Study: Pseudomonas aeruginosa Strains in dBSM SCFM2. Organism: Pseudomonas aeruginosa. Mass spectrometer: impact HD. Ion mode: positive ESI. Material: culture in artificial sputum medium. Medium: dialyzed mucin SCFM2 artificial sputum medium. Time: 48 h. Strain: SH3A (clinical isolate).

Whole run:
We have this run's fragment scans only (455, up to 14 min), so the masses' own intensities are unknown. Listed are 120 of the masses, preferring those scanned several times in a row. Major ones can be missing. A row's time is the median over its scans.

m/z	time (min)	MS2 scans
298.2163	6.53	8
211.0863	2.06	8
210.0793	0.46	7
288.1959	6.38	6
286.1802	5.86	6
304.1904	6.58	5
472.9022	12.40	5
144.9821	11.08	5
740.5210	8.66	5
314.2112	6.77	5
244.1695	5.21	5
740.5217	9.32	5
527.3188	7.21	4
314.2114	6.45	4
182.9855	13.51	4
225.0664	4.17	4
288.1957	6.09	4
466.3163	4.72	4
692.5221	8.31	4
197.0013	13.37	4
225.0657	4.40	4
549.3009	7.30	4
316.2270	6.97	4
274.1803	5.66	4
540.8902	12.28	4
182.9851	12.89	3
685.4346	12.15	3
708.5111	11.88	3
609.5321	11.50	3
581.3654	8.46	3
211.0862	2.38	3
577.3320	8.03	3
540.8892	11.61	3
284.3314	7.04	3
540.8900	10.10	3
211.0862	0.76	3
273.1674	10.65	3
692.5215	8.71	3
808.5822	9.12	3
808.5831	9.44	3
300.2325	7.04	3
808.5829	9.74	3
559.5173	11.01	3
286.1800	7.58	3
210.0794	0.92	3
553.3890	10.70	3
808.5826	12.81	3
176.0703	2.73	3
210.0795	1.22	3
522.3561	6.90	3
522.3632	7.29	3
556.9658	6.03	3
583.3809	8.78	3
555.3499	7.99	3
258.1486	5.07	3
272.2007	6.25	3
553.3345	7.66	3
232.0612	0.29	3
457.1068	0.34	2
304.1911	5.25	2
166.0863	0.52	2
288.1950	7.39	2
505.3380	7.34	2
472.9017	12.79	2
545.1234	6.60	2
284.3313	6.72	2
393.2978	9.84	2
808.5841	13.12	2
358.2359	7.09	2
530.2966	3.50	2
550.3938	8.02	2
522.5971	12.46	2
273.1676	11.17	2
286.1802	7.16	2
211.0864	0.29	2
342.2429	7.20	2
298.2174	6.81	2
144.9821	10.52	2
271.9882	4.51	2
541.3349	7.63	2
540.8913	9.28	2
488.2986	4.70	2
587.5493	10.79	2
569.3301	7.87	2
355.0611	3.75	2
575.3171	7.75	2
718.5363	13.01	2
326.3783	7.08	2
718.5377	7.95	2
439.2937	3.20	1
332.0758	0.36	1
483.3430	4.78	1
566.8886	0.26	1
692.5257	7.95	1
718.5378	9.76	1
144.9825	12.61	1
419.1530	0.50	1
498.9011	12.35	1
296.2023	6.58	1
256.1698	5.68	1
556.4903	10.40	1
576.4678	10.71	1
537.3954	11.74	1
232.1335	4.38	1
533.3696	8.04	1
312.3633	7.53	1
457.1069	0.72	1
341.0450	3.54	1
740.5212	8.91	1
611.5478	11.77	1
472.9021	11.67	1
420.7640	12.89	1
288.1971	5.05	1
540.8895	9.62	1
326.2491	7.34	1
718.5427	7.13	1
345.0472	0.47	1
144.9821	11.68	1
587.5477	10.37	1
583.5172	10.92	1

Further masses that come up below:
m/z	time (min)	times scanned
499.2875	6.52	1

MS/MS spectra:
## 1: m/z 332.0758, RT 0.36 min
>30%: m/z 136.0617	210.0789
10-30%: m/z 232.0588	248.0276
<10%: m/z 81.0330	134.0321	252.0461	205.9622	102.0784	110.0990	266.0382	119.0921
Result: [M+H]+ of C10H14N5O6P; a weak lead is Deoxyadenosine monophosphate, Nc1ncnc2c1ncn2C1CC(O)C(COP(=O)(O)O)O1 or something close to it. Estimated probability 0.59.
Chance of each structure for C10H14N5O6P [M+H]+:
Deoxyadenosine monophosphate, Nc1ncnc2c1ncn2C1CC(O)C(COP(=O)(O)O)O1 0.32
Nc1ncnc2c1ncn2C1CC(OP(=O)(O)O)C(CO)O1 0.05
Nc1ncc2ncn(C3CC(O)C(COP(=O)(O)O)O3)c2n1 0.04
Nc1ncnc2c1ncn2C1OC(COP(=O)(O)O)CC1O 0.03
oxetanocin A 4-(dihydrogen phosphate), Nc1ncnc2c1ncn2C1OC(COP(=O)(O)O)C1CO 0.03
not listed 0.53
Peaks:
81.0330 C5H5O+
136.0617 C5H6N5+
232.0588 C6H11N5O3P+

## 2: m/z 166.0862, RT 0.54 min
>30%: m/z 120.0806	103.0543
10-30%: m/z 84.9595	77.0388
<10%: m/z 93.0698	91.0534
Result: Phenylalanine, NC(Cc1ccccc1)C(=O)O; C9H11NO2, [M+H]+. No standard was run. Estimated probability 0.93. Likely class: Carboxylic acids and derivatives.
Chance of each structure for C9H11NO2 [M+H]+:
Phenylalanine, NC(Cc1ccccc1)C(=O)O 0.93
not listed 0.07
Peaks:
77.0388 C6H5+ phenyl
91.0534 C7H7+ benzyl/tropylium
93.0698 C7H9+ from *Cc1ccccc1
103.0543 C8H7+ (loss of CH5NO2)
120.0806 C8H10N+ phenylalanine immonium

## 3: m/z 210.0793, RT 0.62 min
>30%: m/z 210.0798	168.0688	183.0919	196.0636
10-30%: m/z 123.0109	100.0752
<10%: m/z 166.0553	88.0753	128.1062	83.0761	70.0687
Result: 3[N-Morpholino]propane sulfonic acid, O=S(=O)(O)CCCN1CCOCC1; C7H15NO4S, [M+H]+. No standard was run. Estimated probability 0.98.
Chance of each structure for C7H15NO4S [M+H]+:
3[N-Morpholino]propane sulfonic acid, O=S(=O)(O)CCCN1CCOCC1 0.98
not listed 0.02
Peaks:
88.0753 C4H10NO+ from *N1CCOCC1
100.0752 C5H10NO+ methylene-morpholinium
123.0109 C3H7O3S+ (loss of C4H9NO)
128.1062 C7H14NO+ from *CCCN1CCOCC1
168.0688 C5H14NO3S+ (loss of C2H2O)
196.0636 C6H14NO4S+ (loss of CH2)
210.0798 C7H16NO4S+ precursor

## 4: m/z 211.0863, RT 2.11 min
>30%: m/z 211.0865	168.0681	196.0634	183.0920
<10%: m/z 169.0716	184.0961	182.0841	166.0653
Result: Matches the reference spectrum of Pyocyanin. Formula C13H10N2O, ion [M+H]+, structure Cn1c2cccc(=O)c-2nc2ccccc21.
Peaks:
168.0681 C11H8N2+•
183.0920 C12H11N2+ (loss of CO)
196.0634 C12H8N2O+•
211.0865 C13H11N2O+ precursor

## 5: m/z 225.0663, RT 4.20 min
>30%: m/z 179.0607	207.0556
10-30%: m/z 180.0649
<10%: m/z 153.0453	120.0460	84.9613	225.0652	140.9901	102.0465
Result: phenazine-1-carboxylic acid, O=C(O)c1cccc2nc3ccccc3nc12; C13H8N2O2, [M+H]+. No standard was run. Estimated probability 0.95.
Chance of each structure for C13H8N2O2 [M+H]+:
phenazine-1-carboxylic acid, O=C(O)c1cccc2nc3ccccc3nc12 0.95
not listed 0.05
Peaks:
179.0607 C12H7N2+ (loss of CH2O2)
207.0556 C13H7N2O+ (loss of H2O)
225.0652 C13H9N2O2+ precursor

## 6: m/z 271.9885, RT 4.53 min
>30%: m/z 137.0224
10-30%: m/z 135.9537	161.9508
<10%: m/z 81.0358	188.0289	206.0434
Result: Tentatively Pyoluteorin, O=C(c1cc(Cl)c(Cl)[nH]1)c1c(O)cccc1O (C11H7Cl2NO3, [M+H]+). Estimated probability 0.62.
Chance of each structure for C11H7Cl2NO3 [M+H]+:
Pyoluteorin, O=C(c1cc(Cl)c(Cl)[nH]1)c1c(O)cccc1O 0.62
not listed 0.38
Peaks:
137.0224 C7H5O3+
161.9508 C5H2Cl2NO+

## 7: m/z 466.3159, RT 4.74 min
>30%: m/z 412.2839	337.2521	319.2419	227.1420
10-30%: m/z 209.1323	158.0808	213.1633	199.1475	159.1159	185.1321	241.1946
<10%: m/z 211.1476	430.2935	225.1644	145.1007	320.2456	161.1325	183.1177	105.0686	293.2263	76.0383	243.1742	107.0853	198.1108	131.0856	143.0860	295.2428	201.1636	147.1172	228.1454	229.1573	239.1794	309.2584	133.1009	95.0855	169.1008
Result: Neutral formula C26H43NO6 ([M+H]+); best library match glycocholic acid, SMILES CC(CCC(=O)NCC(=O)O)C1CCC2C3C(O)CC4CC(O)CCC4(C)C3CC(O)C12C.
Peaks:
76.0383 C2H6NO2+
95.0855 C7H11+
107.0853 C8H11+
131.0856 C10H11+
133.1009 C10H13+
143.0860 C11H11+
145.1007 C11H13+
147.1172 C11H15+
158.0808 C7H12NO3+ from *C(C)CCC(=O)NCC(=O)O
159.1159 C12H15+
161.1325 C12H17+
185.1321 C14H17+
199.1475 C15H19+
201.1636 C15H21+
209.1323 C16H17+
211.1476 C16H19+
213.1633 C16H21+
227.1420 C16H19O+
229.1573 C16H21O+
239.1794 C18H23+
241.1946 C18H25+
319.2419 C24H31+
337.2521 C24H33O+
412.2839 C26H38NO3+ (loss of 3 H2O)
430.2935 C26H40NO4+ (loss of 2 H2O)

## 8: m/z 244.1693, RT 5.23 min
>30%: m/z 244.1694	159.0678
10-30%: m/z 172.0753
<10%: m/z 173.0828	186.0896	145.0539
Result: HHQ, CCCCCCCc1cc(=O)c2ccccc2[nH]1; C16H21NO, [M+H]+. No standard was run. Estimated probability 1.00.
Chance of each structure for C16H21NO [M+H]+:
HHQ, CCCCCCCc1cc(=O)c2ccccc2[nH]1 1.00
not listed 0.00
Peaks:
159.0678 C10H9NO+•
172.0753 C11H10NO+ from *CCc1cc(=O)c2ccccc2[nH]1
244.1694 C16H22NO+ precursor

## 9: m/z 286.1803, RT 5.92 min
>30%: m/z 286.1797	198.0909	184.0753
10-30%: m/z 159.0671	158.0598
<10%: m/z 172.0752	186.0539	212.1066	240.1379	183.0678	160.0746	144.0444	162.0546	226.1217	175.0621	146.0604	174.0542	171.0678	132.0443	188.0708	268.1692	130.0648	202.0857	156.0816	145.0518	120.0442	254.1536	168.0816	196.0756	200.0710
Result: [M+H]+ of C18H23NO2; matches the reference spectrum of CCCCCC=CCc1c(C)c(O)c2ccccc2[n+]1[O-].
Peaks:
120.0442 C7H6NO+
130.0648 C9H8N+
132.0443 C8H6NO+
144.0444 C9H6NO+
146.0604 C9H8NO+
158.0598 C10H8NO+
159.0671 C10H9NO+•
160.0746 C10H10NO+
162.0546 C9H8NO2+
172.0752 C11H10NO+
174.0542 C10H8NO2+ from *c1c(C)c(O)c2ccccc2[n+]1[O-]
183.0678 C12H9NO+•
184.0753 C12H10NO+
186.0539 C11H8NO2+
188.0708 C11H10NO2+ from *Cc1c(C)c(O)c2ccccc2[n+]1[O-]
198.0909 C13H12NO+ (loss of C5H12O)
202.0857 C12H12NO2+ (loss of C6H12)
212.1066 C14H14NO+ (loss of C4H10O)
226.1217 C15H16NO+ (loss of C3H8O)
240.1379 C16H18NO+ (loss of C2H6O)
254.1536 C17H20NO+ (loss of CH4O)
268.1692 C18H22NO+ (loss of H2O)
286.1797 C18H24NO2+ precursor

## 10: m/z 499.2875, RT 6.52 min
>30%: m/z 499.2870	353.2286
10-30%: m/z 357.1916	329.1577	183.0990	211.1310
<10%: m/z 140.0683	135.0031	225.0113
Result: [M+Na]+ of C24H44O9; a weak lead is CCCCCCCC(CC(=O)O)OC(=O)CC(CCCCC)OC1OC(C)C(O)C(O)C1O or something close to it. Estimated probability 0.52. Likely class: Fatty Acyls.
Chance of each structure for C24H44O9 [M+Na]+:
CCCCCCCC(CC(=O)O)OC(=O)CC(CCCCC)OC1OC(C)C(O)C(O)C1O 0.14
CCCCCCCC(CC(=O)OC(CCCCC)CC(=O)O)OC1OC(C)C(O)C(O)C1O (in silico) 0.05
not listed 0.81
Peaks:
183.0990 C8H16NaO3+
211.1310 C10H20NaO3+
353.2286 C18H34NaO5+
357.1916 C18H29O7+
499.2870 C24H44NaO9+ precursor

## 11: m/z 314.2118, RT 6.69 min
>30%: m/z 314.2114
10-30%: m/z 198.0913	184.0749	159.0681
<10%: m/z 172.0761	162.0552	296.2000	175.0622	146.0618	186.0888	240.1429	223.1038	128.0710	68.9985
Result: Ion C20H28NO2+; neutral C20H27NO2, RDBE 8; structure open.
Peaks:
128.0710 C6H10NO2+
159.0681 C10H9NO+•
162.0552 C9H8NO2+
172.0761 C11H10NO+
175.0622 C10H9NO2+•
184.0749 C12H10NO+
198.0913 C13H12NO+
296.2000 C20H26NO+ (loss of H2O)
314.2114 C20H28NO2+ precursor

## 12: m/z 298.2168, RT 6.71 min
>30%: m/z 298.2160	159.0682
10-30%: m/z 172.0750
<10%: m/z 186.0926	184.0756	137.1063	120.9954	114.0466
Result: C20H28NO+; most likely C20H27NO as [M+H]+. No structure assigned. Estimated probability 0.96. Likely class: Quinolines and derivatives.
Chance of each structure for C20H27NO [M+H]+:
2-undec-3-enyl-1H-quinolin-4-one, CCCCCCCC=CCCc1cc(=O)c2ccccc2[nH]1 0.24
1-ethyl-2-[(E)-non-1-enyl]quinolin-4-one, CCCCCCCC=Cc1cc(=O)c2ccccc2n1CC 0.04
not listed 0.72
Peaks:
159.0682 C10H9NO+•
172.0750 C11H10NO+
184.0756 C12H10NO+
298.2160 C20H28NO+ precursor

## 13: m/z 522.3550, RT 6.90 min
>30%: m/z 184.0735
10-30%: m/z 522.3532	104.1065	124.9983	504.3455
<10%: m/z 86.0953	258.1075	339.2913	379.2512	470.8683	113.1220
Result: [M+H]+ of LPC 18:1, C26H52NO7P (rule-based lipid annotation).
Peaks:
86.0953 C5H12N+
104.1065 C5H14NO+
184.0735 C5H15NO4P+
504.3455 C26H51NO6P+ (loss of H2O)
522.3532 C26H53NO7P+ precursor

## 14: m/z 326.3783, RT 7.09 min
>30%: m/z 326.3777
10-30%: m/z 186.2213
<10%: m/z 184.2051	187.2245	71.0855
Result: Didecyl-dimethylammonium, CCCCCCCCCC[N+](C)(C)CCCCCCCCCC or a close isomer (C22H48N, [M]+). Estimated probability 0.96.
Peaks:
184.2051 C12H26N+
186.2213 C12H28N+
326.3777 C22H48N+ precursor

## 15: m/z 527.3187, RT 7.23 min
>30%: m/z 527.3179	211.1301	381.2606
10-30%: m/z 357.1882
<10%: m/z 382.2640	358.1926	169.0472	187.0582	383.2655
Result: [M+Na]+ of C26H48O9; probably Rha-C10-C10, CCCCCCCC(CC(=O)O)OC(=O)CC(CCCCCCC)OC1OC(C)C(O)C(O)C1O or a near isomer. Estimated probability 0.81.
Peaks:
169.0472 C6H10NaO4+
187.0582 C6H12NaO5+
211.1301 C10H20NaO3+
357.1882 C16H30NaO7+
381.2606 C20H38NaO5+
527.3179 C26H48NaO9+ precursor

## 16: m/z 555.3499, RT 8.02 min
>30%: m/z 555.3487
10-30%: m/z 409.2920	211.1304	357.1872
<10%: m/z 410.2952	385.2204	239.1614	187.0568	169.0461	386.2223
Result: [M+Na]+ of C28H52O9; a weak lead is CCCCCCCCCC(CC(=O)O)OC(=O)CC(CCCCCCC)OC1OC(C)C(O)C(O)C1O or something close to it. Estimated probability 0.52.
Chance of each structure for C28H52O9 [M+Na]+:
CCCCCCCCCC(CC(=O)O)OC(=O)CC(CCCCCCC)OC1OC(C)C(O)C(O)C1O 0.40
CCCCCCCCCC(CC(=O)OC(CCCCCCC)CC(=O)O)OC1OC(C)C(O)C(O)C1O 0.15
not listed 0.45
Peaks:
169.0461 C6H10NaO4+
187.0568 C6H12NaO5+
211.1304 C10H20NaO3+
239.1614 C12H24NaO3+
357.1872 C16H30NaO7+
409.2920 C22H42NaO5+
555.3487 C28H52NaO9+ precursor

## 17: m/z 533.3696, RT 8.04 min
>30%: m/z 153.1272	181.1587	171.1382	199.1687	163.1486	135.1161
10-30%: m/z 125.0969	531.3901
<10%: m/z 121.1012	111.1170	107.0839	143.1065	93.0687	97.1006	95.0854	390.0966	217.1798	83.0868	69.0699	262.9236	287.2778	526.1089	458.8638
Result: Elutes with scan 16, and the two masses fit one molecule, C28H52O9, as [M+Na]+ there and [M+H]+ here. Going by this scan only: [M+H]+ of C28H52O9; a weak lead is CCCCCCCCCC(CC(=O)OC(CCCCCCC)CC(=O)O)OC1OC(C)C(O)C(O)C1O or something close to it. Estimated probability 0.52.
Chance of each structure for C28H52O9 [M+H]+:
CCCCCCCCCC(CC(=O)OC(CCCCCCC)CC(=O)O)OC1OC(C)C(O)C(O)C1O 0.26
CCCCCCCCCC(CC(=O)O)OC(=O)CC(CCCCCCC)OC1OC(C)C(O)C(O)C1O 0.18
not listed 0.56
Peaks:
93.0687 C7H9+
95.0854 C7H11+
97.1006 C7H13+
111.1170 C8H15+
121.1012 C9H13+
135.1161 C10H15+
143.1065 C8H15O2+
153.1272 C10H17O+
163.1486 C12H19+
171.1382 C10H19O2+
181.1587 C12H21O+
199.1687 C12H23O2+

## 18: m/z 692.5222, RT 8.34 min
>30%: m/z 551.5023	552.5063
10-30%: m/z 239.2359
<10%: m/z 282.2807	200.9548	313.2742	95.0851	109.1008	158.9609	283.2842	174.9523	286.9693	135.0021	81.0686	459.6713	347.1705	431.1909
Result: Fragments are those of a phosphatidylethanolamine. Mass fits PE 32:0, C37H74NO8P, as [M+H]+.
Peaks:
95.0851 C7H11+
109.1008 C8H13+
239.2359 C16H31O+
313.2742 C19H37O3+
551.5023 C35H67O4+

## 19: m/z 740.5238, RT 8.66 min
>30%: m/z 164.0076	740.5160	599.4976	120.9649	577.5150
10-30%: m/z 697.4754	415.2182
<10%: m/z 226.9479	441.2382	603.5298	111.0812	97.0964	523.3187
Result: C39H76NNaO8P+; most likely C39H76NO8P as [M+Na]+. No structure assigned. Estimated probability 0.92. Likely class: Glycerophospholipids.
Peaks:
164.0076 C2H8NNaO4P+
441.2382 C21H39NaO6P+
577.5150 C35H70NaO4+
599.4976 C37H68NaO4+
603.5298 C37H72NaO4+
697.4754 C37H71NaO8P+ (loss of C2H5N)
740.5160 C39H76NNaO8P+ precursor

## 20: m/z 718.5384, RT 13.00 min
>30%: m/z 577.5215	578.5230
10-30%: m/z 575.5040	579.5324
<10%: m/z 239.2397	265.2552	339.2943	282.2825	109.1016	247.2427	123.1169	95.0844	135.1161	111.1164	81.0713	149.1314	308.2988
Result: Fragments are those of a phosphatidylethanolamine. Mass fits PE 34:1, C39H76NO8P, as [M+H]+.
Peaks:
575.5040 C37H67O4+
579.5324 C37H71O4+

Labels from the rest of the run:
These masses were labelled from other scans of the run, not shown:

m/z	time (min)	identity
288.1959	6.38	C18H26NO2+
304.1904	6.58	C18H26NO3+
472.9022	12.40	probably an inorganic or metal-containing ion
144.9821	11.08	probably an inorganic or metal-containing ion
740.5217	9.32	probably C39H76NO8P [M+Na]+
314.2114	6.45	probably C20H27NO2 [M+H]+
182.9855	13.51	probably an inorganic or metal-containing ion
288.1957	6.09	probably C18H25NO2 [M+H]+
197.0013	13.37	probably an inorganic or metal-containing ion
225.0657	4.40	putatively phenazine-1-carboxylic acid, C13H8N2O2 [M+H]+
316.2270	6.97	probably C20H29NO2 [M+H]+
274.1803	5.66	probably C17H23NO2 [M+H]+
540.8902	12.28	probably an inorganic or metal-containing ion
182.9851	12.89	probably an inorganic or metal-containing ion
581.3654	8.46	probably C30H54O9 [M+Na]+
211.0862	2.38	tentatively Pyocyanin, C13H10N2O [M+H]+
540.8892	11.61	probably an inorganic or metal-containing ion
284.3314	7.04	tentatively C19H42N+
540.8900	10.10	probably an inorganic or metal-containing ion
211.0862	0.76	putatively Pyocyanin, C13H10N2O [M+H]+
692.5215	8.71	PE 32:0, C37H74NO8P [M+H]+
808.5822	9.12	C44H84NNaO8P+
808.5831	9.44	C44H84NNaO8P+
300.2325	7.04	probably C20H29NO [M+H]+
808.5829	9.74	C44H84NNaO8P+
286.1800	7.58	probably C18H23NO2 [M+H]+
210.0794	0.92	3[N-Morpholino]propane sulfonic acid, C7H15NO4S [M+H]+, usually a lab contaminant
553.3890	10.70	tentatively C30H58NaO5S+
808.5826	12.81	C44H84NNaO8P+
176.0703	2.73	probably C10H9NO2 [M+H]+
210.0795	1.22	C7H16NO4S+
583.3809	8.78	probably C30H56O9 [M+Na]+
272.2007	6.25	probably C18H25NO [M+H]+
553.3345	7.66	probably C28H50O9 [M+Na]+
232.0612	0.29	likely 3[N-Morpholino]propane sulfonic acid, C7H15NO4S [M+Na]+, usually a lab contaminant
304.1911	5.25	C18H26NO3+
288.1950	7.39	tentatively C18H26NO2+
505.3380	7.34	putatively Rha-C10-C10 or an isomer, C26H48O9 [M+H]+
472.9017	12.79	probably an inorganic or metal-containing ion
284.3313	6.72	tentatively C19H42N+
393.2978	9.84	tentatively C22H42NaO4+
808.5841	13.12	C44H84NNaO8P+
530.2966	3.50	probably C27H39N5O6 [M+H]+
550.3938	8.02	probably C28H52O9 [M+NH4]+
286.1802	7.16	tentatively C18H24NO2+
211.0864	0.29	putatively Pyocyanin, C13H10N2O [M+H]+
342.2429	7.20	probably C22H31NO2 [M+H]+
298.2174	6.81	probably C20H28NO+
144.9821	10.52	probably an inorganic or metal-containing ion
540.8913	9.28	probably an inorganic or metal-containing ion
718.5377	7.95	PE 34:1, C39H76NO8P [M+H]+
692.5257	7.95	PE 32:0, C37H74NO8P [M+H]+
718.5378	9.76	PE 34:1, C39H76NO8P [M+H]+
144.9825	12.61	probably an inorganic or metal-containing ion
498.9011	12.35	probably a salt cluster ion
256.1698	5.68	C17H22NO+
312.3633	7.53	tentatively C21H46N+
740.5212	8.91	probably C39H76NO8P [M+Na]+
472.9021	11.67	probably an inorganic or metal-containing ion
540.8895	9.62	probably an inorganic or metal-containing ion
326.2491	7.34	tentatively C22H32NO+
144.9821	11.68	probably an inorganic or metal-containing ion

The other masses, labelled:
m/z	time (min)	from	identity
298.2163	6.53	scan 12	probably C20H27NO [M+H]+
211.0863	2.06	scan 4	putatively Pyocyanin, C13H10N2O [M+H]+
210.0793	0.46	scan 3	3[N-Morpholino]propane sulfonic acid, C7H15NO4S [M+H]+, usually a lab contaminant
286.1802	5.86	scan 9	putatively CCCCCC=CCc1c(C)c(O)c2ccccc2[n+]1[O-], C18H23NO2 [M+H]+
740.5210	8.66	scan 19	probably C39H76NO8P [M+Na]+
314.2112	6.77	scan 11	C20H28NO2+
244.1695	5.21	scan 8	HHQ, C16H21NO [M+H]+
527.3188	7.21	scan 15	likely Rha-C10-C10 or an isomer, C26H48O9 [M+Na]+
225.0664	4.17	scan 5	phenazine-1-carboxylic acid, C13H8N2O2 [M+H]+
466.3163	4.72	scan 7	putatively glycocholic acid, C26H43NO6 [M+H]+
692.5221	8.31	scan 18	PE 32:0, C37H74NO8P [M+H]+
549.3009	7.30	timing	probably [M+2Na-H]+ of the molecule that gives 505.3380 (putatively Rha-C10-C10 or an isomer)
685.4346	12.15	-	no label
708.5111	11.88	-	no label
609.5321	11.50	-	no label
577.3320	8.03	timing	probably [M+2Na-H]+ of the molecule that gives 533.3696 (C28H52O9)
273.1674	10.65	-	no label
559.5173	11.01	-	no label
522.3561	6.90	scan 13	LPC 18:1, C26H52NO7P [M+H]+
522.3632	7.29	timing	probably [M+NH4]+ of the molecule that gives 527.3188 (likely Rha-C10-C10 or an isomer)
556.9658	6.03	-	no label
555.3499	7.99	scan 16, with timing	tentatively CCCCCCCCCC(CC(=O)O)OC(=O)CC(CCCCCCC)OC1OC(C)C(O)C(O)C1O or an isomer, C28H52O9 [M+Na]+, though it may just be [M+Na]+ of the molecule that gives 533.3696 (C28H52O9)
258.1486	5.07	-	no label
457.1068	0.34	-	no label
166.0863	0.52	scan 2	Phenylalanine, C9H11NO2 [M+H]+
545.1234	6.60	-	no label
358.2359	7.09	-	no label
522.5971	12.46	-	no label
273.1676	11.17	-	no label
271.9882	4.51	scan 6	tentatively Pyoluteorin, C11H7Cl2NO3 [M+H]+
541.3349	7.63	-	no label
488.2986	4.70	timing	probably [M+Na]+ of the molecule that gives 466.3163 (putatively glycocholic acid)
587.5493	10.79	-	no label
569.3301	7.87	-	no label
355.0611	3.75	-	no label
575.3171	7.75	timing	probably [M+2Na-H]+ of the molecule that gives 553.3345 (C28H50O9)
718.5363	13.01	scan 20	PE 34:1, C39H76NO8P [M+H]+
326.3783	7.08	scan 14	Didecyl-dimethylammonium or an isomer, C22H48N [M]+, usually a lab contaminant
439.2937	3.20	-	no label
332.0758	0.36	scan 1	tentatively Deoxyadenosine monophosphate or an isomer, C10H14N5O6P [M+H]+
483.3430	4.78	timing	probably [M+NH4]+ of the molecule that gives 466.3163 (putatively glycocholic acid)
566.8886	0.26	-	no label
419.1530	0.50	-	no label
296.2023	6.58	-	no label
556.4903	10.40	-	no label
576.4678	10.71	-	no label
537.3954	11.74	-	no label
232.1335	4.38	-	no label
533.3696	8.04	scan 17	tentatively CCCCCCCCCC(CC(=O)OC(CCCCCCC)CC(=O)O)OC1OC(C)C(O)C(O)C1O or an isomer, C28H52O9 [M+H]+
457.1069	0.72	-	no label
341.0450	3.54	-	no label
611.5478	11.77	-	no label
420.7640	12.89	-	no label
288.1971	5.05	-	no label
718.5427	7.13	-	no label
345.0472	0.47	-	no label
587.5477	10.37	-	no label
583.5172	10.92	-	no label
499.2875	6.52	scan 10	tentatively CCCCCCCC(CC(=O)O)OC(=O)CC(CCCCC)OC1OC(C)C(O)C(O)C1O or an isomer, C24H44O9 [M+Na]+

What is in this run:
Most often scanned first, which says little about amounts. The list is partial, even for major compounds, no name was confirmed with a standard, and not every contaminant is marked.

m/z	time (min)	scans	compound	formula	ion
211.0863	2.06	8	putatively Pyocyanin	C13H10N2O	[M+H]+
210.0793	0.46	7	3[N-Morpholino]propane sulfonic acid, usually a lab contaminant	C7H15NO4S	[M+H]+
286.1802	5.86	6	putatively CCCCCC=CCc1c(C)c(O)c2ccccc2[n+]1[O-]	C18H23NO2	[M+H]+
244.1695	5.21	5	HHQ	C16H21NO	[M+H]+
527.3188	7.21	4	likely Rha-C10-C10 or an isomer	C26H48O9	[M+Na]+
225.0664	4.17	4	phenazine-1-carboxylic acid	C13H8N2O2	[M+H]+
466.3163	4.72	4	putatively glycocholic acid	C26H43NO6	[M+H]+
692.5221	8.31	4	PE 32:0	C37H74NO8P	[M+H]+
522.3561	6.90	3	LPC 18:1	C26H52NO7P	[M+H]+
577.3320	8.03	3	tentatively CCCCCCCCCC(CC(=O)OC(CCCCCCC)CC(=O)O)OC1OC(C)C(O)C(O)C1O or an isomer	C28H52O9	probably [M+2Na-H]+
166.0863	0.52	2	Phenylalanine	C9H11NO2	[M+H]+
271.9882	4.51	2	tentatively Pyoluteorin	C11H7Cl2NO3	[M+H]+
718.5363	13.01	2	PE 34:1	C39H76NO8P	[M+H]+
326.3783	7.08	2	Didecyl-dimethylammonium or an isomer, usually a lab contaminant	C22H48N	[M]+
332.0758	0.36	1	tentatively Deoxyadenosine monophosphate or an isomer	C10H14N5O6P	[M+H]+
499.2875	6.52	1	tentatively CCCCCCCC(CC(=O)O)OC(=O)CC(CCCCC)OC1OC(C)C(O)C(O)C1O or an isomer	C24H44O9	[M+Na]+